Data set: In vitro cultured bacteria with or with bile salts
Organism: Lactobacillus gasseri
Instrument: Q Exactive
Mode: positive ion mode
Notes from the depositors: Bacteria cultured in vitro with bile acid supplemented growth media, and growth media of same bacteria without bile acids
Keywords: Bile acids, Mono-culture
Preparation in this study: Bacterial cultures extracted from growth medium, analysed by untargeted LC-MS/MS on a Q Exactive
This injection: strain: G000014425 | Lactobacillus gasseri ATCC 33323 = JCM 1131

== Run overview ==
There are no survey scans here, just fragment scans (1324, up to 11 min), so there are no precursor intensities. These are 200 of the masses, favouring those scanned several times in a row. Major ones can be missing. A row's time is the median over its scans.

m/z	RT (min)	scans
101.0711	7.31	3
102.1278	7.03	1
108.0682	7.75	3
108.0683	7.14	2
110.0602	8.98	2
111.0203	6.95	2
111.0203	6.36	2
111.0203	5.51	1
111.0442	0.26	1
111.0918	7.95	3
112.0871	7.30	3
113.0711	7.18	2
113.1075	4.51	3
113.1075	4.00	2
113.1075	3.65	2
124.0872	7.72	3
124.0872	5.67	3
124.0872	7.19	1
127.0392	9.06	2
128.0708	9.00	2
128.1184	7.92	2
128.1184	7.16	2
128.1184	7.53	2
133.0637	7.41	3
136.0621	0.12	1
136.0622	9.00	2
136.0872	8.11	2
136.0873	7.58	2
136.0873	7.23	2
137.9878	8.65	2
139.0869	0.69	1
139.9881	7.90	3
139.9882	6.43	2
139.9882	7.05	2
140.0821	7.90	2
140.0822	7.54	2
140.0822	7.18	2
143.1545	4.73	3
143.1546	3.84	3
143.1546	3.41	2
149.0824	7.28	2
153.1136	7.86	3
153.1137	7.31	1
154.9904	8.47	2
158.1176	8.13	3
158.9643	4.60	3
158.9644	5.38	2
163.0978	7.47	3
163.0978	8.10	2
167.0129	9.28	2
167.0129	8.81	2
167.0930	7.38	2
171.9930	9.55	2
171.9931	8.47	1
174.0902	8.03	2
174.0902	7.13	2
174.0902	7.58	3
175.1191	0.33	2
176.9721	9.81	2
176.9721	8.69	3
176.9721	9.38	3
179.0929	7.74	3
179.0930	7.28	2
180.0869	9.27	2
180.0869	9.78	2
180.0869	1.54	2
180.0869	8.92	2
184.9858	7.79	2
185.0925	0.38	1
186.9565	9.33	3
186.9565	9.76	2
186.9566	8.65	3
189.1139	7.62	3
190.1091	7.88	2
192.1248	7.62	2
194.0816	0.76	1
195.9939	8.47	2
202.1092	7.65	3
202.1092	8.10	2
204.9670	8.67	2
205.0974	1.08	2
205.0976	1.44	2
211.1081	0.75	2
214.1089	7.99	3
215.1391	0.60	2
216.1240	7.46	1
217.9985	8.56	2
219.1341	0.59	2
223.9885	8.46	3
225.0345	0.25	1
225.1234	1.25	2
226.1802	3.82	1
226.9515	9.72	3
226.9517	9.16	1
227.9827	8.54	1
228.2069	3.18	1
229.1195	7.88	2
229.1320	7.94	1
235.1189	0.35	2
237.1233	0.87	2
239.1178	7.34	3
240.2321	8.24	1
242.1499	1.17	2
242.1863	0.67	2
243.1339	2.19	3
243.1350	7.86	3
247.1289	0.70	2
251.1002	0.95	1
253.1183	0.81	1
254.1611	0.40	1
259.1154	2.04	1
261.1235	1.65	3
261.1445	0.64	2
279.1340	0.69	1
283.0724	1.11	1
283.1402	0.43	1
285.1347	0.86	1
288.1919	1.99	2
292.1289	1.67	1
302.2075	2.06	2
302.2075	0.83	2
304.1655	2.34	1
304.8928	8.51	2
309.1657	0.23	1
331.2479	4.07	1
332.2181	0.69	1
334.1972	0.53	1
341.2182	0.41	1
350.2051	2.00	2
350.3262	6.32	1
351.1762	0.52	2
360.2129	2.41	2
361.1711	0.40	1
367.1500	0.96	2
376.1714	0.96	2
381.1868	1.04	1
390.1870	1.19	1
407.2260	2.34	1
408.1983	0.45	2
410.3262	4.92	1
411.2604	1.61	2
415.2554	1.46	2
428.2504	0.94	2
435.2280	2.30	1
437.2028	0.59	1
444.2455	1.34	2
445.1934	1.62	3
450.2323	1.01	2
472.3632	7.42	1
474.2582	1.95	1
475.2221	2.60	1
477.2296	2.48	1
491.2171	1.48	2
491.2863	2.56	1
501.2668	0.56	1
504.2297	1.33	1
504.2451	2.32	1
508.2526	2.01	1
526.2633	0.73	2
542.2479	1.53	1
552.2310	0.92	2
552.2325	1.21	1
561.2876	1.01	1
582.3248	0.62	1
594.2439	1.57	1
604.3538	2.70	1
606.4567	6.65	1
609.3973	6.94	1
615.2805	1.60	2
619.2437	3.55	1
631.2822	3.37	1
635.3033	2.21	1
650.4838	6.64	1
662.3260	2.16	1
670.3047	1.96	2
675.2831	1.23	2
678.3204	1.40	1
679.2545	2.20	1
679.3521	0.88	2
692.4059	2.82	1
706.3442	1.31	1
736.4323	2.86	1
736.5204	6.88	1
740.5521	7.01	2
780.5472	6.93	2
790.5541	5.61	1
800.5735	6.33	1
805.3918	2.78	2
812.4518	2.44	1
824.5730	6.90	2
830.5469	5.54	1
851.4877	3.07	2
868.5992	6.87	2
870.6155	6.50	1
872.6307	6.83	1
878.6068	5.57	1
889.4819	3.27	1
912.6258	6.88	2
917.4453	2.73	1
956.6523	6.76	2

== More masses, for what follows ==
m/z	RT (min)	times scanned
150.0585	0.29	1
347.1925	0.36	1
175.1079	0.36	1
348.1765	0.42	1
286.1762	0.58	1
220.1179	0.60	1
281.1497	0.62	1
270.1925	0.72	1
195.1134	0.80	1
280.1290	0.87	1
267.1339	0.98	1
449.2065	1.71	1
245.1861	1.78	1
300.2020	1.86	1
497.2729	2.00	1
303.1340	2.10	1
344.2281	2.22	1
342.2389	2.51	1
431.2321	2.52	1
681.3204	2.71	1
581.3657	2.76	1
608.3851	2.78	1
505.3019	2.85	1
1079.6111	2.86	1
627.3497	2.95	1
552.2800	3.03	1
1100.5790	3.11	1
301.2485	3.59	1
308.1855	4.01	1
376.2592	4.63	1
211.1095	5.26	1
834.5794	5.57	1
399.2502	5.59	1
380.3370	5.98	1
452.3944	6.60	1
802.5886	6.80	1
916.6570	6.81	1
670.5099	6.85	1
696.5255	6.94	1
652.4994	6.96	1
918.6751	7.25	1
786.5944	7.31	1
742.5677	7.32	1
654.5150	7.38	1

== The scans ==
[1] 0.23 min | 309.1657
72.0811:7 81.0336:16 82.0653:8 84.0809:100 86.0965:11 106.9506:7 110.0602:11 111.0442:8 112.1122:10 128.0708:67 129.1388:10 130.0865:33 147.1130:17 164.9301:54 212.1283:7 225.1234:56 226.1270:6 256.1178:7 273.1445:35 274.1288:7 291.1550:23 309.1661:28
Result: Level 3: C12H24N2O7 | [M+H]+ | fructosyl-lysine or isomer | NC(CCCCNCC(=O)C(O)C(O)C(O)CO)C(=O)O. Compound class: Carboxylic acids and derivatives.
Peaks:
- 81.0336: C5H5O+
- 82.0653: C5H8N+
- 84.0809: C5H10N+
- 86.0965: C5H12N+
- 110.0602: C6H8NO+
- 111.0442: C6H7O2+
- 128.0708: C6H10NO2+
- 130.0865: C6H12NO2+
- 147.1130: C6H15N2O2+
- 212.1283: C11H18NO3+
- 225.1234: C11H17N2O3+
- 256.1178: C12H18NO5+
- 273.1445: C12H21N2O5+
- 291.1550: C12H23N2O6+
- 309.1661: precursor

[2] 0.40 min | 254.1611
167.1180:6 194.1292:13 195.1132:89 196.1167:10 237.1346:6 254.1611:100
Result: Tentatively Verpacamide A, NC(N)=NCCCC1NC(=O)C2CCCN2C1=O or a related isomer (C11H19N5O2, [M+H]+). Confidence 0.60. Class: Carboxylic acids and derivatives.
Peaks:
- 167.1180: C9H15N2O+
- 194.1292: C10H16N3O+
- 195.1132: C10H15N2O2+
- 237.1346: C11H17N4O2+
- 254.1611: precursor

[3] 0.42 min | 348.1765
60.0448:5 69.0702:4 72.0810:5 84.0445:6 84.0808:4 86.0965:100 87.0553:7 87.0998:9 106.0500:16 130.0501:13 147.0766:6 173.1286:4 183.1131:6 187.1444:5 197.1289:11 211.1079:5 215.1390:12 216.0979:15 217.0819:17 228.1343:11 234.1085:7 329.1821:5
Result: Tentatively Glu-Leu-Ser, CC(C)CC(NC(=O)C(N)CCC(=O)O)C(=O)NC(CO)C(=O)O or a related isomer (C14H25N3O7, [M+H]+). Confidence 0.50.
Ranked candidates for C14H25N3O7 [M+H]+:
- 0.04 Glu-Leu-Ser, CC(C)CC(NC(=O)C(N)CCC(=O)O)C(=O)NC(CO)C(=O)O
- 0.04 Leu-Glu-Ser, CC(C)CC(N)C(=O)NC(CCC(=O)O)C(=O)NC(CO)C(=O)O
- 0.04 Ile-Glu-Ser, CCC(C)C(N)C(=O)NC(CCC(=O)O)C(=O)NC(CO)C(=O)O
- 0.88 none of these
Peaks:
- 60.0448: C2H6NO+
- 69.0702: C5H9+
- 72.0810: C4H10N+
- 84.0445: C4H6NO+
- 84.0808: C5H10N+
- 86.0965: C5H12N+
- 87.0553: C3H7N2O+
- 106.0500: C3H8NO3+
- 130.0501: C5H8NO3+
- 147.0766: C5H11N2O3+
- 173.1286: C8H17N2O2+
- 183.1131: C9H15N2O2+
- 187.1444: C9H19N2O2+
- 197.1289: C10H17N2O2+
- 211.1079: C10H15N2O3+
- 215.1390: C10H19N2O3+
- 216.0979: C8H14N3O4+
- 217.0819: C8H13N2O5+
- 228.1343: C10H18N3O3+
- 234.1085: C8H16N3O5+

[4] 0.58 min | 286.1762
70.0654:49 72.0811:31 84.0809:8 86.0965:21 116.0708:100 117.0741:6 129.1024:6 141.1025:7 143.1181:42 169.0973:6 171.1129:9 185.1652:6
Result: Tentatively Ala-Val-Pro, CC(N)C(=O)NC(C(=O)N1CCCC1C(=O)O)C(C)C or a related isomer (C13H23N3O4, [M+H]+). Confidence 0.52. Class: Carboxylic acids and derivatives.
Ranked candidates for C13H23N3O4 [M+H]+:
- 0.32 Ala-Val-Pro, CC(N)C(=O)NC(C(=O)N1CCCC1C(=O)O)C(C)C
- 0.04 Val-Ala-Pro, CC(NC(=O)C(N)C(C)C)C(=O)N1CCCC1C(=O)O
- 0.04 CC(C)CC(N)C(=O)NCC(=O)N1CCCC1C(=O)O
- 0.60 none of these
Peaks:
- 70.0654: C4H8N+
- 72.0811: C4H10N+
- 84.0809: C5H10N+
- 86.0965: C5H12N+
- 116.0708: C5H10NO2+
- 129.1024: C6H13N2O+
- 141.1025: C7H13N2O+
- 143.1181: C7H15N2O+
- 169.0973: C8H13N2O2+
- 171.1129: C8H15N2O2+
- 185.1652: C10H21N2O+

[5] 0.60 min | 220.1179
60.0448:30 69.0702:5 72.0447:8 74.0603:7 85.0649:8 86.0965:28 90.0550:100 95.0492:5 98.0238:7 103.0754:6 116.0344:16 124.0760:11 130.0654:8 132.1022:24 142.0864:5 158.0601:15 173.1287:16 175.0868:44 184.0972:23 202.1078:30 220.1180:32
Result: [M+H]+ of C9H17NO5: pantothenic acid, CC(C)(CO)C(O)C(=O)NCCC(=O)O. Confidence 0.93.
Ranked candidates for C9H17NO5 [M+H]+:
- 0.93 pantothenic acid, CC(C)(CO)C(O)C(=O)NCCC(=O)O
- 0.07 none of these
Peaks:
- 60.0448: C2H6NO+
- 69.0702: C5H9+
- 72.0447: C3H6NO+
- 74.0603: C3H8NO+
- 85.0649: C5H9O+
- 86.0965: C5H12N+
- 90.0550: C3H8NO2+
- 95.0492: C6H7O+
- 98.0238: C4H4NO2+
- 103.0754: C5H11O2+ from *C(O)C(C)(C)CO
- 116.0344: C4H6NO3+ from *C(=O)NCCC(=O)O
- 124.0760: C7H10NO+
- 130.0654: C9H8N+
- 132.1022: C6H14NO2+
- 142.0864: C7H12NO2+
- 184.0972: C9H14NO3+
- 202.1078: C9H16NO4+
- 220.1180: precursor

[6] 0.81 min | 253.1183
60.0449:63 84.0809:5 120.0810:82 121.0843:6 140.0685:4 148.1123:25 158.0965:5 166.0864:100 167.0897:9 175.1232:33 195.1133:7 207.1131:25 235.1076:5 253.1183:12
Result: Level 3: C12H16N2O4 | [M+H]+ | Ser-phe or isomer | NC(CO)C(=O)NC(Cc1ccccc1)C(=O)O. Compound class: Carboxylic acids and derivatives.
Peaks:
- 60.0449: C2H6NO+
- 84.0809: C5H10N+
- 120.0810: C8H10N+
- 166.0864: C9H12NO2+
- 195.1133: C10H15N2O2+
- 207.1131: C11H15N2O2+
- 235.1076: C12H15N2O3+
- 253.1183: precursor

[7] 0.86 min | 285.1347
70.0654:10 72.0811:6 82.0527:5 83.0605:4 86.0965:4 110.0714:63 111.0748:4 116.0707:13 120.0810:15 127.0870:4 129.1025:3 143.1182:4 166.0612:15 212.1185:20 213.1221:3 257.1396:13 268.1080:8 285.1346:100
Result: Tentatively CYCLO(-HIS-PHE), O=C1NC(Cc2cnc[nH]2)C(=O)NC1Cc1ccccc1 or a related isomer (C15H16N4O2, [M+H]+). Confidence 0.69. Class: Carboxylic acids and derivatives.
Peaks:
- 70.0654: C4H8N+
- 72.0811: C4H10N+
- 83.0605: C4H7N2+
- 86.0965: C5H12N+
- 110.0714: C5H8N3+
- 116.0707: C5H10NO2+
- 120.0810: C8H10N+
- 127.0870: C6H11N2O+
- 166.0612: C7H8N3O2+
- 212.1185: C13H14N3+
- 257.1396: C14H17N4O+
- 268.1080: C15H14N3O2+
- 285.1346: precursor

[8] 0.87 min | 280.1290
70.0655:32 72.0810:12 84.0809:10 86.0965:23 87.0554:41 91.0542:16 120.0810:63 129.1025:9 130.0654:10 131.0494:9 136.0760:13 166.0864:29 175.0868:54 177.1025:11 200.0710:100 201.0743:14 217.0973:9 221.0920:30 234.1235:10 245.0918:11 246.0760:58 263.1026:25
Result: C13H17N3O4, seen as [M+H]+. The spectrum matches asparaginyl-phenylalanine, NC(=O)CC(N)C(=O)NC(Cc1ccccc1)C(=O)O (MSI level 2). Regioisomers cannot be ruled out by MS2. Belongs to Carboxylic acids and derivatives.
Peaks:
- 70.0655: C4H8N+
- 72.0810: C4H10N+
- 84.0809: C5H10N+
- 86.0965: C5H12N+
- 87.0554: C3H7N2O+
- 91.0542: C7H7+ benzyl/tropylium
- 120.0810: C8H10N+ phenylalanine immonium
- 130.0654: C9H8N+
- 131.0494: C9H7O+
- 166.0864: C9H12NO2+ from *NC(Cc1ccccc1)C(=O)O
- 175.0868: C10H11N2O+
- 177.1025: C10H13N2O+
- 200.0710: C12H10NO2+
- 217.0973: C12H13N2O2+
- 221.0920: C11H13N2O3+ from *C(N)C(=O)NC(Cc1ccccc1)C(=O)O
- 234.1235: C12H16N3O2+
- 245.0918: C13H13N2O3+
- 263.1026: C13H15N2O4+

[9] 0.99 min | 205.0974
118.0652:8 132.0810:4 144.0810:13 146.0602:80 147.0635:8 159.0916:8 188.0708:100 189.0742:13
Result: [M+H]+, C11H12N2O2, NC(Cc1c[nH]c2ccccc12)C(=O)O, Tryptophan [level 2] Alternative with the same formula: O=C(O)CNCc1c[nH]c2ccccc12.
Peaks:
- 118.0652: C8H8N+
- 132.0810: C9H10N+
- 144.0810: C10H10N+
- 146.0602: C9H8NO+
- 159.0916: C10H11N2+
- 188.0708: C11H10NO2+

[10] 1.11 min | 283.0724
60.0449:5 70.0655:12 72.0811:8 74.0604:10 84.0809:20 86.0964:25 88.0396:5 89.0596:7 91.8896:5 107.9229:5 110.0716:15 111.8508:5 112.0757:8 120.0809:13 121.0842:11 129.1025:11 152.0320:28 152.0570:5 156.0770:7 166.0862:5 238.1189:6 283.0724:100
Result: Tentatively PyroGlu-Met, CSCCC(NC(=O)C1CCC(=O)N1)C(=O)O or a related isomer (C10H16N2O4S, [M+Na]+). Another ion of the same compound would help confirm this. Confidence 0.65.
Peaks:
- 60.0449: C2H6NO+
- 70.0655: C4H8N+
- 72.0811: C4H10N+
- 74.0604: C3H8NO+
- 84.0809: C5H10N+
- 86.0964: C5H12N+
- 88.0396: C3H6NO2+
- 89.0596: C4H9O2+
- 112.0757: C6H10NO+
- 120.0809: C8H10N+
- 129.1025: C6H13N2O+
- 152.0320: C5H7NNaO3+
- 166.0862: C9H12NO2+
- 283.0724: precursor

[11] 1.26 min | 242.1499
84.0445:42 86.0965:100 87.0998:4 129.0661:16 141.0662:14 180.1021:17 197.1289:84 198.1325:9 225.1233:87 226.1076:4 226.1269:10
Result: Tentatively CC(C)CC1NC(=O)C(CCC(N)=O)NC1=O or a related isomer (C11H19N3O3, [M+H]+). Confidence 0.63. Class: Carboxylic acids and derivatives.
Peaks:
- 84.0445: C4H6NO+
- 86.0965: C5H12N+
- 129.0661: C5H9N2O2+
- 141.0662: C6H9N2O2+
- 180.1021: C10H14NO2+
- 197.1289: C10H17N2O2+
- 225.1233: C11H17N2O3+

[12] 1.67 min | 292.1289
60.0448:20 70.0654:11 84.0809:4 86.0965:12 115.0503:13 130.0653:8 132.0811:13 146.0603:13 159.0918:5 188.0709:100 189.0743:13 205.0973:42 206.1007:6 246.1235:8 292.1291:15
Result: Likely NC(CO)C(=O)NC(Cc1c[nH]c2ccccc12)C(=O)O or a close isomer (C14H17N3O4, [M+H]+). Confidence 0.73. Class: Carboxylic acids and derivatives.
Peaks:
- 60.0448: C2H6NO+
- 70.0654: C4H8N+
- 84.0809: C5H10N+
- 86.0965: C5H12N+
- 115.0503: C4H7N2O2+
- 130.0653: C9H8N+
- 132.0811: C9H10N+
- 146.0603: C9H8NO+
- 159.0918: C10H11N2+
- 188.0709: C11H10NO2+
- 205.0973: C11H13N2O2+
- 246.1235: C13H16N3O2+
- 292.1291: precursor

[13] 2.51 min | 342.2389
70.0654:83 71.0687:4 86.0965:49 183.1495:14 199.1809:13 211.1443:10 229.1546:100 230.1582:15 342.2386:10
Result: Putatively diprotin A (C17H31N3O4, [M+H]+): CCC(C)C(N)C(=O)N1CCCC1C(=O)NC(C(=O)O)C(C)CC No standard was run, so an isomer is possible. (Organic acids and derivatives / Carboxylic acids and derivatives).
Peaks:
- 70.0654: C4H8N+
- 86.0965: C5H12N+
- 183.1495: C10H19N2O+
- 211.1443: C11H19N2O2+
- 229.1546: C11H21N2O3+
- 342.2386: precursor

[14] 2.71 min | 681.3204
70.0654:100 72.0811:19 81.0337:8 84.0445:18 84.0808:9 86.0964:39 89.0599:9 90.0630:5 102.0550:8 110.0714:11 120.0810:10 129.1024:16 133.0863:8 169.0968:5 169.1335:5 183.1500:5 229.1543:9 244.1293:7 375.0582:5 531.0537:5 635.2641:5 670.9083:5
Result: Tentatively CC(NC(=O)C(N)C(C)C)C(=O)N1CCCC1C(=O)NC(Cc1ccccc1)C(=O)N1CCCC1C(=O)NC(CCC(=O)O)C(=O)O or a related isomer (C32H46N6O9, [M+Na]+). Another ion of the same compound would help confirm this. Confidence 0.52.
Peaks:
- 70.0654: C4H8N+
- 72.0811: C4H10N+
- 81.0337: C5H5O+
- 84.0445: C4H6NO+
- 84.0808: C5H10N+
- 86.0964: C5H12N+
- 102.0550: C4H8NO2+
- 110.0714: C5H8N3+
- 120.0810: C8H10N+
- 129.1024: C6H13N2O+
- 169.0968: C8H13N2O2+
- 169.1335: C9H17N2O+
- 183.1500: C10H19N2O+
- 229.1543: C11H21N2O3+
- 244.1293: C10H18N3O4+

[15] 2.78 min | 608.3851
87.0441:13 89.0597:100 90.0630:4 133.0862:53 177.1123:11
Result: [M+NH4]+ of C26H54O14. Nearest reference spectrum HO-PEG13-OH, OCCOCCOCCOCCOCCOCCOCCOCCOCCOCCOCCOCCOCCO; the fit is partial, so an isomer is as likely.
Peaks:
- 87.0441: C4H7O2+
- 89.0597: C4H9O2+
- 133.0862: C6H13O3+
- 177.1123: C8H17O4+

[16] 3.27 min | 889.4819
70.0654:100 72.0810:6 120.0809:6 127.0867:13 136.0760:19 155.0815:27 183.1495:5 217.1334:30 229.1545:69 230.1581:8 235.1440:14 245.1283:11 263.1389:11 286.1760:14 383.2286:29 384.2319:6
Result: Tentatively CCC(C)C(NC(=O)C1CCCN1C(=O)CNC(=O)C1CCCN1C(=O)C(Cc1ccccc1)NC(=O)C1CCCN1C(=O)C(Cc1ccc(O)cc1)NC(=O)C(N)C(C)C)C(=O)O or a related isomer (C46H64N8O10, [M+H]+). Confidence 0.52. Class: Carboxylic acids and derivatives.
Ranked candidates for C46H64N8O10 [M+H]+:
- 0.23 CCC(C)C(NC(=O)C1CCCN1C(=O)CNC(=O)C1CCCN1C(=O)C(Cc1ccccc1)NC(=O)C1CCCN1C(=O)C(Cc1ccc(O)cc1)NC(=O)C(N)C(C)C)C(=O)O
- 0.03 CCC(C)C(NC(=O)C1CCCN1C(=O)CNC(=O)C1CCCN1C(=O)C(Cc1ccccc1)NC(=O)C1CCCN1C(=O)C(NC(=O)C(N)Cc1ccc(O)cc1)C(C)C)C(=O)O (in silico)
- 0.74 none of these
Peaks:
- 70.0654: C4H8N+
- 72.0810: C4H10N+
- 120.0809: C8H10N+
- 127.0867: C6H11N2O+
- 136.0760: C8H10NO+
- 155.0815: C7H11N2O2+
- 183.1495: C10H19N2O+
- 217.1334: C13H17N2O+
- 229.1545: C11H21N2O3+
- 235.1440: C13H19N2O2+
- 245.1283: C14H17N2O2+
- 263.1389: C14H19N2O3+
- 286.1760: C13H24N3O4+

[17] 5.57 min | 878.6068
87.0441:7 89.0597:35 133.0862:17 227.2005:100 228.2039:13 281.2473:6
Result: Likely CCCCCCCCCCCC(=O)OCCOCCOCCOCCOCCOCCOCCOCCOCCOCCOCCOCCOCCOCCOCCO or a close isomer (C42H84O17, [M+NH4]+). Confidence 0.74.
Peaks:
- 87.0441: C4H7O2+
- 89.0597: C4H9O2+
- 133.0862: C6H13O3+
- 227.2005: C14H27O2+
- 281.2473: C18H33O2+

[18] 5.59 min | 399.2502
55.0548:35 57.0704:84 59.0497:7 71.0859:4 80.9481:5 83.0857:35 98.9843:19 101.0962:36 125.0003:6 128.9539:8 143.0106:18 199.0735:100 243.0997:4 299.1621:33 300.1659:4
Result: [M+H]+ of C18H39O7P: Tri(butoxyethyl)phosphate, CCCCOCCOP(=O)(OCCOCCCC)OCCOCCCC. Confidence 0.97. Class: Organic phosphoric acids and derivatives.
Ranked candidates for C18H39O7P [M+H]+:
- 0.97 Tri(butoxyethyl)phosphate, CCCCOCCOP(=O)(OCCOCCCC)OCCOCCCC
- 0.03 none of these
Peaks:
- 55.0548: C4H7+
- 57.0704: C4H9+ from *CCCC
- 59.0497: C3H7O+
- 71.0859: C5H11+
- 83.0857: C6H11+
- 98.9843: H4O4P+
- 101.0962: C6H13O+ from *CCOCCCC
- 125.0003: C2H6O4P+
- 143.0106: C2H8O5P+
- 199.0735: C6H16O5P+
- 243.0997: C8H20O6P+
- 299.1621: C12H28O6P+ from *OP(=O)(OCCOCCCC)OCCOCCCC

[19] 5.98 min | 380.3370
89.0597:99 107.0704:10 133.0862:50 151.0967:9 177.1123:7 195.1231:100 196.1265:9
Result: Tentatively 3,6,9,12-Tetraoxatetracosan-1-ol, CCCCCCCCCCCCOCCOCCOCCOCCO or a related isomer (C20H42O5, [M+NH4]+). Confidence 0.69. Class: Organooxygen compounds.
Peaks:
- 107.0704: C4H11O3+
- 151.0967: C6H15O4+
- 195.1231: C8H19O5+

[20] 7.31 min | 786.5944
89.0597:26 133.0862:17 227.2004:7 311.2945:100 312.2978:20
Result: Tentatively CCCCCCCCCCCCCCCCCC(=O)OCCOCCOCCOCCOCCOCCOCCOCCOCCOCCOCCO or a related isomer (C40H80O13, [M+NH4]+). Confidence 0.68. Class: Fatty Acyls.
Peaks:
- 89.0597: C4H9O2+
- 133.0862: C6H13O3+
- 227.2004: C14H27O2+
- 311.2945: C20H39O2+

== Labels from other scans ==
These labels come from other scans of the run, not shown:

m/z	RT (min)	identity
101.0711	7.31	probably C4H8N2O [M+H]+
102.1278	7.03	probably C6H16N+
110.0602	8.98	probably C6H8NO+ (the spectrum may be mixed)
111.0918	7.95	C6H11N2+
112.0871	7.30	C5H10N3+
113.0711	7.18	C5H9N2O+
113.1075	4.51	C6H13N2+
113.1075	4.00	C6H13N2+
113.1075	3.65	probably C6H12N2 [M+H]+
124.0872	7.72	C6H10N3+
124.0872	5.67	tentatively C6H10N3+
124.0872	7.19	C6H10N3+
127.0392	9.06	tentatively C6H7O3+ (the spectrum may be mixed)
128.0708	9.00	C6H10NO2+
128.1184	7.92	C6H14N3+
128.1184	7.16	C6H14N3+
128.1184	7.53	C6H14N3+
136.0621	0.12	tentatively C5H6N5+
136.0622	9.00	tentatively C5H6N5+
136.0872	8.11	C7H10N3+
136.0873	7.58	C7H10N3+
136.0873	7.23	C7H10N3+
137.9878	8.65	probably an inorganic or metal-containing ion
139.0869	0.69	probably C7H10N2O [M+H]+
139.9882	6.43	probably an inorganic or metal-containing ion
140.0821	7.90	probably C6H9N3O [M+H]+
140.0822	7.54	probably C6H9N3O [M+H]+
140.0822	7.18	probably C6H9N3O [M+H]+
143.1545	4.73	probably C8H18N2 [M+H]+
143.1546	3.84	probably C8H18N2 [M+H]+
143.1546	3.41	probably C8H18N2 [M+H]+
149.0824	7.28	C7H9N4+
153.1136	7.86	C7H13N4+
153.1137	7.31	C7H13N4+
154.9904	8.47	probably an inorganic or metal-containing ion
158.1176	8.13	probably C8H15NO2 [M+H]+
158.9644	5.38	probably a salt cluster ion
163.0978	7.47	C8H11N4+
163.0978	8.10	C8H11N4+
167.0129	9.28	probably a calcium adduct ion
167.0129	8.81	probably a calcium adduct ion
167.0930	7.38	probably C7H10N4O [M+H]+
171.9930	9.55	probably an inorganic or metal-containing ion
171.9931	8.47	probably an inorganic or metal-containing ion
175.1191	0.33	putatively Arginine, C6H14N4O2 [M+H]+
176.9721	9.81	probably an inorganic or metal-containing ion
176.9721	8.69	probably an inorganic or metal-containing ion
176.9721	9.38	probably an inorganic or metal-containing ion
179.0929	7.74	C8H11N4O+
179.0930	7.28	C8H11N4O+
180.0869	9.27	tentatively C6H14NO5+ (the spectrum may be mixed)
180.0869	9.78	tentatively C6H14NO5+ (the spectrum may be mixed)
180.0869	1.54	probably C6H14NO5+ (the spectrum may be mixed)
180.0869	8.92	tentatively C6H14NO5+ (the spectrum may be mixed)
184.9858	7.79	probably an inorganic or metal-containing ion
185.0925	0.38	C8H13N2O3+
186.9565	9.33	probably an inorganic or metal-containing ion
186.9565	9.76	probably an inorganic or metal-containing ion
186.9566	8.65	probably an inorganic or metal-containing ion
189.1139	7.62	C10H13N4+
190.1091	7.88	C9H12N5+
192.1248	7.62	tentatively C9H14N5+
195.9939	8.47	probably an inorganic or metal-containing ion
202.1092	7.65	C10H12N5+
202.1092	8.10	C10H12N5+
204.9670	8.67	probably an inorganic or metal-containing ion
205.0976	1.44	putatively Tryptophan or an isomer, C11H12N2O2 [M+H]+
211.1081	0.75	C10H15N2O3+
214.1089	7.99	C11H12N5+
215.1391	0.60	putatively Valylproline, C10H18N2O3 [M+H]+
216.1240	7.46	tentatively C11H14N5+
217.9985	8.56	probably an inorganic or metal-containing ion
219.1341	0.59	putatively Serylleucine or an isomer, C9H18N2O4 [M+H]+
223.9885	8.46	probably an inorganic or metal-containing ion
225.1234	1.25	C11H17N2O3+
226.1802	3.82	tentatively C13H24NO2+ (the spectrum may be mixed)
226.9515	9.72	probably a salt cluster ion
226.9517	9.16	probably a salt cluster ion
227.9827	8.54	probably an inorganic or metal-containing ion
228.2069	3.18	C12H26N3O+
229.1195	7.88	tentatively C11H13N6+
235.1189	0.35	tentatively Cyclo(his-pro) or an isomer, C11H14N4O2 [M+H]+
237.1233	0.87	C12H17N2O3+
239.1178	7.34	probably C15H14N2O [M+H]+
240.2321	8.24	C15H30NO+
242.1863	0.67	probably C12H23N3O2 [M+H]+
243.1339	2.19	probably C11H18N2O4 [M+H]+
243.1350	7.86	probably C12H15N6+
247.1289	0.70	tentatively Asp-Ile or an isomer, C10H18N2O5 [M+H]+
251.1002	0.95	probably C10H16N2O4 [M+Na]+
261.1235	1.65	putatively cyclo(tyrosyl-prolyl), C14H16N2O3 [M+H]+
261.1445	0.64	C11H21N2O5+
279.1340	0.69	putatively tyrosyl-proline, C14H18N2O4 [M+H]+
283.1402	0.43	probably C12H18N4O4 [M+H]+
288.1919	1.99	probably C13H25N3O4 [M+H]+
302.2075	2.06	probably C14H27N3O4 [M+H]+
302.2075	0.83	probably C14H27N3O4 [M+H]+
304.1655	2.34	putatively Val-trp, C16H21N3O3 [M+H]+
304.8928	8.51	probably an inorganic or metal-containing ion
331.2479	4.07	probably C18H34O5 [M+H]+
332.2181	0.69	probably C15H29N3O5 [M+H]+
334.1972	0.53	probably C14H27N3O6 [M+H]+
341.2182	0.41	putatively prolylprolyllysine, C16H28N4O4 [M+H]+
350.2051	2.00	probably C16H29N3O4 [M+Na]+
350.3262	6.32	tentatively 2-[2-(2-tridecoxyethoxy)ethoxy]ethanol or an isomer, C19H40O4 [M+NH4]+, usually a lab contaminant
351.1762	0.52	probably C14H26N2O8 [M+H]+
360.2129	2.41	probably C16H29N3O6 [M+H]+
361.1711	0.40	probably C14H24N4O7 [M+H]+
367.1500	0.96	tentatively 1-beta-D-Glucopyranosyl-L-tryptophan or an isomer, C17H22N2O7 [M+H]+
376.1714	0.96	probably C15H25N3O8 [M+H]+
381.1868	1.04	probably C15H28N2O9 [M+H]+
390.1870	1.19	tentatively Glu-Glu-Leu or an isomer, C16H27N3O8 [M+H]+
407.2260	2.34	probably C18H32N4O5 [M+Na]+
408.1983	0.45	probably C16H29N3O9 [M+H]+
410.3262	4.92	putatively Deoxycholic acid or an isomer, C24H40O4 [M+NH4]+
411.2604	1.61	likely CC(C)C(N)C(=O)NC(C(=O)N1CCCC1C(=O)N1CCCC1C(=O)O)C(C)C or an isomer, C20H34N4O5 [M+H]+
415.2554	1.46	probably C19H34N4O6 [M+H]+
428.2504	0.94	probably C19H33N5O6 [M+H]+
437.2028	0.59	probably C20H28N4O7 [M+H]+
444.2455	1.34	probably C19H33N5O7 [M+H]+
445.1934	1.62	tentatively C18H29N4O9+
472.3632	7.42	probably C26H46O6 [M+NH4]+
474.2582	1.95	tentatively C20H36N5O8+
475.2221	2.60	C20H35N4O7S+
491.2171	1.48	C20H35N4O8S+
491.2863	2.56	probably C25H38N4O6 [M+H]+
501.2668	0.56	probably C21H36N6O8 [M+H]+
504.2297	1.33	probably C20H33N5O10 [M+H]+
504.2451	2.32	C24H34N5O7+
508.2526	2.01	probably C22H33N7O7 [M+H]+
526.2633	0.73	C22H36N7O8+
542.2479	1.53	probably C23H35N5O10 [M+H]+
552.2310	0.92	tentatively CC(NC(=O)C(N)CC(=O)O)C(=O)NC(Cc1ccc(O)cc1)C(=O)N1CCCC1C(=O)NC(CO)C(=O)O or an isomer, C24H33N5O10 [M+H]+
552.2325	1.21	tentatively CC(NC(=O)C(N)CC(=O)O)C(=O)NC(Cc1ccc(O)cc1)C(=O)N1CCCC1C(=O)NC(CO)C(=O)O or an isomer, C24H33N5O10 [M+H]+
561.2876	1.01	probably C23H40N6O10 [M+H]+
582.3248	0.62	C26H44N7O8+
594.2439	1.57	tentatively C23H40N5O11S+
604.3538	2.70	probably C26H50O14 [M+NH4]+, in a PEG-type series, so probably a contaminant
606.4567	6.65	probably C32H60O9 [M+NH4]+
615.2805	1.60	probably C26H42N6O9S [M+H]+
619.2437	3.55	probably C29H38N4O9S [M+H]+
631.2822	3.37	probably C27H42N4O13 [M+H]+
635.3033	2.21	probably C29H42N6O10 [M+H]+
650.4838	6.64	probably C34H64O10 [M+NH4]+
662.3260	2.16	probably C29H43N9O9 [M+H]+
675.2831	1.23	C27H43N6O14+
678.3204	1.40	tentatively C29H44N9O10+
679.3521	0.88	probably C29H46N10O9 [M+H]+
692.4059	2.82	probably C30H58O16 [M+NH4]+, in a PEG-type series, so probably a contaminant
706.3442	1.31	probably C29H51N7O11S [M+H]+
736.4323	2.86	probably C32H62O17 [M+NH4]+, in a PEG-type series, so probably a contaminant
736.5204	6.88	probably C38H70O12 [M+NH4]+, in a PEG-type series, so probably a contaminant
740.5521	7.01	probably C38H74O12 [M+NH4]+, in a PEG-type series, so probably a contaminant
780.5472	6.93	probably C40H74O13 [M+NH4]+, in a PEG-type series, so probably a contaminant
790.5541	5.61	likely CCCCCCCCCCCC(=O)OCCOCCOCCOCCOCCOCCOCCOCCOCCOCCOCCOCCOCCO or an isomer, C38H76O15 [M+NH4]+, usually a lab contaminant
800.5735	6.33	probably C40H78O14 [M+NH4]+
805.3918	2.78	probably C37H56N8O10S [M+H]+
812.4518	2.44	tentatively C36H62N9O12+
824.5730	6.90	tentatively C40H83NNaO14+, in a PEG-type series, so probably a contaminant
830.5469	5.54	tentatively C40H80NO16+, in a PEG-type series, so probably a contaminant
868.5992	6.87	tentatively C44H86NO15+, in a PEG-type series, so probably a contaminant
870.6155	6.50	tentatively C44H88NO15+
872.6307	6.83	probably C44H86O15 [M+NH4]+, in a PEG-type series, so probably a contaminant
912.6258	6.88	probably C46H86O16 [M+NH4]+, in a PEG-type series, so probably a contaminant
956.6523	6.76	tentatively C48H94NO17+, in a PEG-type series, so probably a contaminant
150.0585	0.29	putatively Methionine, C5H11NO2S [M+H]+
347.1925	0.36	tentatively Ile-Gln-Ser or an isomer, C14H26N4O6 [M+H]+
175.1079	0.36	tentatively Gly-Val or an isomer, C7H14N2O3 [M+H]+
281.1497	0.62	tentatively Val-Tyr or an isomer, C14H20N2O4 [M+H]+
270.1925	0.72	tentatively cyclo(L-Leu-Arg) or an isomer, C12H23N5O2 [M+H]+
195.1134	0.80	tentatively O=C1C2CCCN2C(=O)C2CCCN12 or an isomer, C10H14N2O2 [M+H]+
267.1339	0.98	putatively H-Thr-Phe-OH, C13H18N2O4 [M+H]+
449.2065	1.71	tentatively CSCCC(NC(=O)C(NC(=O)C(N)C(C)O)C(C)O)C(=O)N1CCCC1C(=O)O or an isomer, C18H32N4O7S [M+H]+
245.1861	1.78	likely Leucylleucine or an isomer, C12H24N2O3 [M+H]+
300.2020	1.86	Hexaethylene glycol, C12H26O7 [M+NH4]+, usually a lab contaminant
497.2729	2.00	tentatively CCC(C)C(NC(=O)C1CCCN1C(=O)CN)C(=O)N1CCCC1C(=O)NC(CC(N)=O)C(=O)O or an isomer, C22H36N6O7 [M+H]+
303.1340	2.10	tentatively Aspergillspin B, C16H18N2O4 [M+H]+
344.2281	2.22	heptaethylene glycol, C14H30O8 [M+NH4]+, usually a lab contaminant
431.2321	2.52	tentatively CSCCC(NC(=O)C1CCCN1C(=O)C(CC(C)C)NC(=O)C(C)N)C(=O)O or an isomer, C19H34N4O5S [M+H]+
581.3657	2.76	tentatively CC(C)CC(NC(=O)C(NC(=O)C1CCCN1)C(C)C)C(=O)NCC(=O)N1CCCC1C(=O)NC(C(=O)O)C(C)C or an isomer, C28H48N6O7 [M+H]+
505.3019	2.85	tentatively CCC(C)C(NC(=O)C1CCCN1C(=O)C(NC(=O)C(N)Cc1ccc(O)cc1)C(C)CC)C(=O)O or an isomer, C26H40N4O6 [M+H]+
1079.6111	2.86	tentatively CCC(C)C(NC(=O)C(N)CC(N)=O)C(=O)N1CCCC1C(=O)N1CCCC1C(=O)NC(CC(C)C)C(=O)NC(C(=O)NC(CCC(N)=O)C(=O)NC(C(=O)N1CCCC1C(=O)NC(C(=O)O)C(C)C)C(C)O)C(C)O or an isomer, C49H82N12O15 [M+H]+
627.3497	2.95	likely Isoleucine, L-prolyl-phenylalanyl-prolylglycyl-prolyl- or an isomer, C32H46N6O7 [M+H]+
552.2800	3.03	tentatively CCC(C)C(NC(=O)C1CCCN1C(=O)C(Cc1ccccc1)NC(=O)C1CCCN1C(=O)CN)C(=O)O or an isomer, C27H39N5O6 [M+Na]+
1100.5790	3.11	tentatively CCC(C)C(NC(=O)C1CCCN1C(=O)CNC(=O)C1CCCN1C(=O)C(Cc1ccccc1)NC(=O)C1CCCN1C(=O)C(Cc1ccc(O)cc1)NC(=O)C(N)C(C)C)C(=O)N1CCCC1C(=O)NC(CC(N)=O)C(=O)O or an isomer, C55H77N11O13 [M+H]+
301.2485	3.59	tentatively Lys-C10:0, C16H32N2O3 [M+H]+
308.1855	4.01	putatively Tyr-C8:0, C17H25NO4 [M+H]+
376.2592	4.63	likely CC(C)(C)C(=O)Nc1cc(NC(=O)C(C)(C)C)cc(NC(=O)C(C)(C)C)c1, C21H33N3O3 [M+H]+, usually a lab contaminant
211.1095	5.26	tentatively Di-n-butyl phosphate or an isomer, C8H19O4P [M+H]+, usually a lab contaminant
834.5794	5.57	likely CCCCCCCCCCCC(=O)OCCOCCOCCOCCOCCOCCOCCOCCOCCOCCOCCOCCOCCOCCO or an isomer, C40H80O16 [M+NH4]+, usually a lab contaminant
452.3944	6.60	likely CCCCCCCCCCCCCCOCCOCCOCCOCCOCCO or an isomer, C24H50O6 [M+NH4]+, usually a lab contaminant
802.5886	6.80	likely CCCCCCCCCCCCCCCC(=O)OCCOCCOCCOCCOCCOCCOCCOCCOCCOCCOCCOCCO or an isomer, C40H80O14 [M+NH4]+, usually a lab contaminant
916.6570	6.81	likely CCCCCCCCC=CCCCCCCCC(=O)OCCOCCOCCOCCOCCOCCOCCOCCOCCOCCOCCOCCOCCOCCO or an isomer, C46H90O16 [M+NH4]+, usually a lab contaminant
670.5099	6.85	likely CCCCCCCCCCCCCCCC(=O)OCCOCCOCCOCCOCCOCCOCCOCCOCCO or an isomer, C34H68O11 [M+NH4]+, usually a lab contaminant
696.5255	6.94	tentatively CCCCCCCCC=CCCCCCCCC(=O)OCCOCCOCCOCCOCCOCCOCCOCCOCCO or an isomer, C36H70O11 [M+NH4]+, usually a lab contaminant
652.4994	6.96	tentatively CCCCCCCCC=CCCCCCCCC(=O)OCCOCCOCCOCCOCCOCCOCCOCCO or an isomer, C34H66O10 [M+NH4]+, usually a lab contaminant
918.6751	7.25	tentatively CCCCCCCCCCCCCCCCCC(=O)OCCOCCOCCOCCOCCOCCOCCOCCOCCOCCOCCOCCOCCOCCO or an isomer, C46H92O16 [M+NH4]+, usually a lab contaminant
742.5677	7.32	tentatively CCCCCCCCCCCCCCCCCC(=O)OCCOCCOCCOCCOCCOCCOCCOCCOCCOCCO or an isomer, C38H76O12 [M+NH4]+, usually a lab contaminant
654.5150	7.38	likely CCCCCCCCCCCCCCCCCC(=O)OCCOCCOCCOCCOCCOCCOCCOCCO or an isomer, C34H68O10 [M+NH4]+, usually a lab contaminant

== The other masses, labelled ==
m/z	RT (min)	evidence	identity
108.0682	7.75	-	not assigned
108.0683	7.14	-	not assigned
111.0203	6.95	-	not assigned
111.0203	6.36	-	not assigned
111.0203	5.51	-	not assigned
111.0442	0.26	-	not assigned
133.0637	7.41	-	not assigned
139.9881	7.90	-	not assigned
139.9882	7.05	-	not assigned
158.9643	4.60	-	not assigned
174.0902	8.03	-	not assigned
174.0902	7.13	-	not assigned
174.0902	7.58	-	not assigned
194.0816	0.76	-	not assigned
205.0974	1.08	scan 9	putatively Tryptophan or an isomer, C11H12N2O2 [M+H]+
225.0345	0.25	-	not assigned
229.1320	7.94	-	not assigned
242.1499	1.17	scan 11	tentatively CC(C)CC1NC(=O)C(CCC(N)=O)NC1=O or an isomer, C11H19N3O3 [M+H]+
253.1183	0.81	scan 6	tentatively Ser-phe or an isomer, C12H16N2O4 [M+H]+
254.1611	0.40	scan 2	tentatively Verpacamide A or an isomer, C11H19N5O2 [M+H]+
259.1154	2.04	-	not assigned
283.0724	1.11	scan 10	tentatively PyroGlu-Met or an isomer, C10H16N2O4S [M+Na]+
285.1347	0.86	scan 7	tentatively CYCLO(-HIS-PHE) or an isomer, C15H16N4O2 [M+H]+
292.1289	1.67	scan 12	likely NC(CO)C(=O)NC(Cc1c[nH]c2ccccc12)C(=O)O or an isomer, C14H17N3O4 [M+H]+
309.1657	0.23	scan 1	tentatively fructosyl-lysine or an isomer, C12H24N2O7 [M+H]+
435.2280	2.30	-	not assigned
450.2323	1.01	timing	probably [M+Na]+ of the molecule that gives 428.2504 (C19H33N5O6)
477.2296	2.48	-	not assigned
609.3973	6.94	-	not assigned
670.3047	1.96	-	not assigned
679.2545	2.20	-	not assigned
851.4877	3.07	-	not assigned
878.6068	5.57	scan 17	likely CCCCCCCCCCCC(=O)OCCOCCOCCOCCOCCOCCOCCOCCOCCOCCOCCOCCOCCOCCOCCO or an isomer, C42H84O17 [M+NH4]+, usually a lab contaminant
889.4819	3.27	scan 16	tentatively CCC(C)C(NC(=O)C1CCCN1C(=O)CNC(=O)C1CCCN1C(=O)C(Cc1ccccc1)NC(=O)C1CCCN1C(=O)C(Cc1ccc(O)cc1)NC(=O)C(N)C(C)C)C(=O)O or an isomer, C46H64N8O10 [M+H]+
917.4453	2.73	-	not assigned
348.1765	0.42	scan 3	tentatively Glu-Leu-Ser or an isomer, C14H25N3O7 [M+H]+
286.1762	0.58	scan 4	tentatively Ala-Val-Pro or an isomer, C13H23N3O4 [M+H]+
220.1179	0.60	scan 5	pantothenic acid, C9H17NO5 [M+H]+
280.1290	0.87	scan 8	putatively asparaginyl-phenylalanine, C13H17N3O4 [M+H]+
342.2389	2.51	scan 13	putatively diprotin A or an isomer, C17H31N3O4 [M+H]+
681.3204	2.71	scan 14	tentatively CC(NC(=O)C(N)C(C)C)C(=O)N1CCCC1C(=O)NC(Cc1ccccc1)C(=O)N1CCCC1C(=O)NC(CCC(=O)O)C(=O)O or an isomer, C32H46N6O9 [M+Na]+
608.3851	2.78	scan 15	tentatively HO-PEG13-OH or an isomer, C26H54O14 [M+NH4]+, usually a lab contaminant
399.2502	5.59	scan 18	Tri(butoxyethyl)phosphate, C18H39O7P [M+H]+, usually a lab contaminant
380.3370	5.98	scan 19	tentatively 3,6,9,12-Tetraoxatetracosan-1-ol or an isomer, C20H42O5 [M+NH4]+, usually a lab contaminant
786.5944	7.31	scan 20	tentatively CCCCCCCCCCCCCCCCCC(=O)OCCOCCOCCOCCOCCOCCOCCOCCOCCOCCOCCO or an isomer, C40H80O13 [M+NH4]+, usually a lab contaminant

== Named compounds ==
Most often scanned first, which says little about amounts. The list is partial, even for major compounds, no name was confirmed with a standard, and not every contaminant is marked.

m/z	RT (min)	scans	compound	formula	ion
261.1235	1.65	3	putatively cyclo(tyrosyl-prolyl)	C14H16N2O3	[M+H]+
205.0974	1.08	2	putatively Tryptophan or an isomer	C11H12N2O2	[M+H]+
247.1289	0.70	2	tentatively Asp-Ile or an isomer	C10H18N2O5	[M+H]+
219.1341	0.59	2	putatively Serylleucine or an isomer	C9H18N2O4	[M+H]+
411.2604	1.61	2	likely CC(C)C(N)C(=O)NC(C(=O)N1CCCC1C(=O)N1CCCC1C(=O)O)C(C)C or an isomer	C20H34N4O5	[M+H]+
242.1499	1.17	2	tentatively CC(C)CC1NC(=O)C(CCC(N)=O)NC1=O or an isomer	C11H19N3O3	[M+H]+
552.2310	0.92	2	tentatively CC(NC(=O)C(N)CC(=O)O)C(=O)NC(Cc1ccc(O)cc1)C(=O)N1CCCC1C(=O)NC(CO)C(=O)O or an isomer	C24H33N5O10	[M+H]+
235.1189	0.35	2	tentatively Cyclo(his-pro) or an isomer	C11H14N4O2	[M+H]+
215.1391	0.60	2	putatively Valylproline	C10H18N2O3	[M+H]+
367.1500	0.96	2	tentatively 1-beta-D-Glucopyranosyl-L-tryptophan or an isomer	C17H22N2O7	[M+H]+
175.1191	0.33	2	putatively Arginine	C6H14N4O2	[M+H]+
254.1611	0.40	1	tentatively Verpacamide A or an isomer	C11H19N5O2	[M+H]+
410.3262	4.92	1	putatively Deoxycholic acid or an isomer	C24H40O4	[M+NH4]+
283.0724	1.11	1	tentatively PyroGlu-Met or an isomer	C10H16N2O4S	[M+Na]+
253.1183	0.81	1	tentatively Ser-phe or an isomer	C12H16N2O4	[M+H]+
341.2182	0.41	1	putatively prolylprolyllysine	C16H28N4O4	[M+H]+
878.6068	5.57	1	likely CCCCCCCCCCCC(=O)OCCOCCOCCOCCOCCOCCOCCOCCOCCOCCOCCOCCOCCOCCOCCO or an isomer, usually a lab contaminant	C42H84O17	[M+NH4]+
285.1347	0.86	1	tentatively CYCLO(-HIS-PHE) or an isomer	C15H16N4O2	[M+H]+
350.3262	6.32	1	tentatively 2-[2-(2-tridecoxyethoxy)ethoxy]ethanol or an isomer, usually a lab contaminant	C19H40O4	[M+NH4]+
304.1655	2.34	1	putatively Val-trp	C16H21N3O3	[M+H]+
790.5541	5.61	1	likely CCCCCCCCCCCC(=O)OCCOCCOCCOCCOCCOCCOCCOCCOCCOCCOCCOCCOCCO or an isomer, usually a lab contaminant	C38H76O15	[M+NH4]+
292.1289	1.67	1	likely NC(CO)C(=O)NC(Cc1c[nH]c2ccccc12)C(=O)O or an isomer	C14H17N3O4	[M+H]+
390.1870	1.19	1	tentatively Glu-Glu-Leu or an isomer	C16H27N3O8	[M+H]+
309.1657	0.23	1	tentatively fructosyl-lysine or an isomer	C12H24N2O7	[M+H]+
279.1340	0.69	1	putatively tyrosyl-proline	C14H18N2O4	[M+H]+
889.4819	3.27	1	tentatively CCC(C)C(NC(=O)C1CCCN1C(=O)CNC(=O)C1CCCN1C(=O)C(Cc1ccccc1)NC(=O)C1CCCN1C(=O)C(Cc1ccc(O)cc1)NC(=O)C(N)C(C)C)C(=O)O or an isomer	C46H64N8O10	[M+H]+
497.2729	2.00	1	tentatively CCC(C)C(NC(=O)C1CCCN1C(=O)CN)C(=O)N1CCCC1C(=O)NC(CC(N)=O)C(=O)O or an isomer	C22H36N6O7	[M+H]+
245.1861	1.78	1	likely Leucylleucine or an isomer	C12H24N2O3	[M+H]+
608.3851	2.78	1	tentatively HO-PEG13-OH or an isomer, usually a lab contaminant	C26H54O14	[M+NH4]+
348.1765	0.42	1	tentatively Glu-Leu-Ser or an isomer	C14H25N3O7	[M+H]+
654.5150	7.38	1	likely CCCCCCCCCCCCCCCCCC(=O)OCCOCCOCCOCCOCCOCCOCCOCCO or an isomer, usually a lab contaminant	C34H68O10	[M+NH4]+
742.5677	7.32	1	tentatively CCCCCCCCCCCCCCCCCC(=O)OCCOCCOCCOCCOCCOCCOCCOCCOCCOCCO or an isomer, usually a lab contaminant	C38H76O12	[M+NH4]+
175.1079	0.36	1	tentatively Gly-Val or an isomer	C7H14N2O3	[M+H]+
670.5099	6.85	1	likely CCCCCCCCCCCCCCCC(=O)OCCOCCOCCOCCOCCOCCOCCOCCOCCO or an isomer, usually a lab contaminant	C34H68O11	[M+NH4]+
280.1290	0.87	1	putatively asparaginyl-phenylalanine	C13H17N3O4	[M+H]+
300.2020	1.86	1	Hexaethylene glycol, usually a lab contaminant	C12H26O7	[M+NH4]+
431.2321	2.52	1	tentatively CSCCC(NC(=O)C1CCCN1C(=O)C(CC(C)C)NC(=O)C(C)N)C(=O)O or an isomer	C19H34N4O5S	[M+H]+
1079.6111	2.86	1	tentatively CCC(C)C(NC(=O)C(N)CC(N)=O)C(=O)N1CCCC1C(=O)N1CCCC1C(=O)NC(CC(C)C)C(=O)NC(C(=O)NC(CCC(N)=O)C(=O)NC(C(=O)N1CCCC1C(=O)NC(C(=O)O)C(C)C)C(C)O)C(C)O or an isomer	C49H82N12O15	[M+H]+
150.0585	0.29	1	putatively Methionine	C5H11NO2S	[M+H]+
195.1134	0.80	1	tentatively O=C1C2CCCN2C(=O)C2CCCN12 or an isomer	C10H14N2O2	[M+H]+
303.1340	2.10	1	tentatively Aspergillspin B	C16H18N2O4	[M+H]+
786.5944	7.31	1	tentatively CCCCCCCCCCCCCCCCCC(=O)OCCOCCOCCOCCOCCOCCOCCOCCOCCOCCOCCO or an isomer, usually a lab contaminant	C40H80O13	[M+NH4]+
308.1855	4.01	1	putatively Tyr-C8:0	C17H25NO4	[M+H]+
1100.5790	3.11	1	tentatively CCC(C)C(NC(=O)C1CCCN1C(=O)CNC(=O)C1CCCN1C(=O)C(Cc1ccccc1)NC(=O)C1CCCN1C(=O)C(Cc1ccc(O)cc1)NC(=O)C(N)C(C)C)C(=O)N1CCCC1C(=O)NC(CC(N)=O)C(=O)O or an isomer	C55H77N11O13	[M+H]+
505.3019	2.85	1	tentatively CCC(C)C(NC(=O)C1CCCN1C(=O)C(NC(=O)C(N)Cc1ccc(O)cc1)C(C)CC)C(=O)O or an isomer	C26H40N4O6	[M+H]+
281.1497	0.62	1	tentatively Val-Tyr or an isomer	C14H20N2O4	[M+H]+
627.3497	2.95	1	likely Isoleucine, L-prolyl-phenylalanyl-prolylglycyl-prolyl- or an isomer	C32H46N6O7	[M+H]+
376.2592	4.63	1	likely CC(C)(C)C(=O)Nc1cc(NC(=O)C(C)(C)C)cc(NC(=O)C(C)(C)C)c1, usually a lab contaminant	C21H33N3O3	[M+H]+
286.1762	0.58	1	tentatively Ala-Val-Pro or an isomer	C13H23N3O4	[M+H]+
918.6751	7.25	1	tentatively CCCCCCCCCCCCCCCCCC(=O)OCCOCCOCCOCCOCCOCCOCCOCCOCCOCCOCCOCCOCCOCCO or an isomer, usually a lab contaminant	C46H92O16	[M+NH4]+
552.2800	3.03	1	tentatively CCC(C)C(NC(=O)C1CCCN1C(=O)C(Cc1ccccc1)NC(=O)C1CCCN1C(=O)CN)C(=O)O or an isomer	C27H39N5O6	[M+Na]+
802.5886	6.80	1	likely CCCCCCCCCCCCCCCC(=O)OCCOCCOCCOCCOCCOCCOCCOCCOCCOCCOCCOCCO or an isomer, usually a lab contaminant	C40H80O14	[M+NH4]+
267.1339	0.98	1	putatively H-Thr-Phe-OH	C13H18N2O4	[M+H]+
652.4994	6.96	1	tentatively CCCCCCCCC=CCCCCCCCC(=O)OCCOCCOCCOCCOCCOCCOCCOCCO or an isomer, usually a lab contaminant	C34H66O10	[M+NH4]+
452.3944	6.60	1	likely CCCCCCCCCCCCCCOCCOCCOCCOCCOCCO or an isomer, usually a lab contaminant	C24H50O6	[M+NH4]+
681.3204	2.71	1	tentatively CC(NC(=O)C(N)C(C)C)C(=O)N1CCCC1C(=O)NC(Cc1ccccc1)C(=O)N1CCCC1C(=O)NC(CCC(=O)O)C(=O)O or an isomer	C32H46N6O9	[M+Na]+
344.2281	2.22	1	heptaethylene glycol, usually a lab contaminant	C14H30O8	[M+NH4]+
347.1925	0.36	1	tentatively Ile-Gln-Ser or an isomer	C14H26N4O6	[M+H]+
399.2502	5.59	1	Tri(butoxyethyl)phosphate, usually a lab contaminant	C18H39O7P	[M+H]+
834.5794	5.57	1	likely CCCCCCCCCCCC(=O)OCCOCCOCCOCCOCCOCCOCCOCCOCCOCCOCCOCCOCCOCCO or an isomer, usually a lab contaminant	C40H80O16	[M+NH4]+
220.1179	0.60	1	pantothenic acid	C9H17NO5	[M+H]+
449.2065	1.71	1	tentatively CSCCC(NC(=O)C(NC(=O)C(N)C(C)O)C(C)O)C(=O)N1CCCC1C(=O)O or an isomer	C18H32N4O7S	[M+H]+
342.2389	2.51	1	putatively diprotin A or an isomer	C17H31N3O4	[M+H]+
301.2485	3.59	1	tentatively Lys-C10:0	C16H32N2O3	[M+H]+
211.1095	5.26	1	tentatively Di-n-butyl phosphate or an isomer, usually a lab contaminant	C8H19O4P	[M+H]+
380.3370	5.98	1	tentatively 3,6,9,12-Tetraoxatetracosan-1-ol or an isomer, usually a lab contaminant	C20H42O5	[M+NH4]+
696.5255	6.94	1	tentatively CCCCCCCCC=CCCCCCCCC(=O)OCCOCCOCCOCCOCCOCCOCCOCCOCCO or an isomer, usually a lab contaminant	C36H70O11	[M+NH4]+
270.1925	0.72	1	tentatively cyclo(L-Leu-Arg) or an isomer	C12H23N5O2	[M+H]+
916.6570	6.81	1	likely CCCCCCCCC=CCCCCCCCC(=O)OCCOCCOCCOCCOCCOCCOCCOCCOCCOCCOCCOCCOCCOCCO or an isomer, usually a lab contaminant	C46H90O16	[M+NH4]+
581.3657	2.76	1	tentatively CC(C)CC(NC(=O)C(NC(=O)C1CCCN1)C(C)C)C(=O)NCC(=O)N1CCCC1C(=O)NC(C(=O)O)C(C)C or an isomer	C28H48N6O7	[M+H]+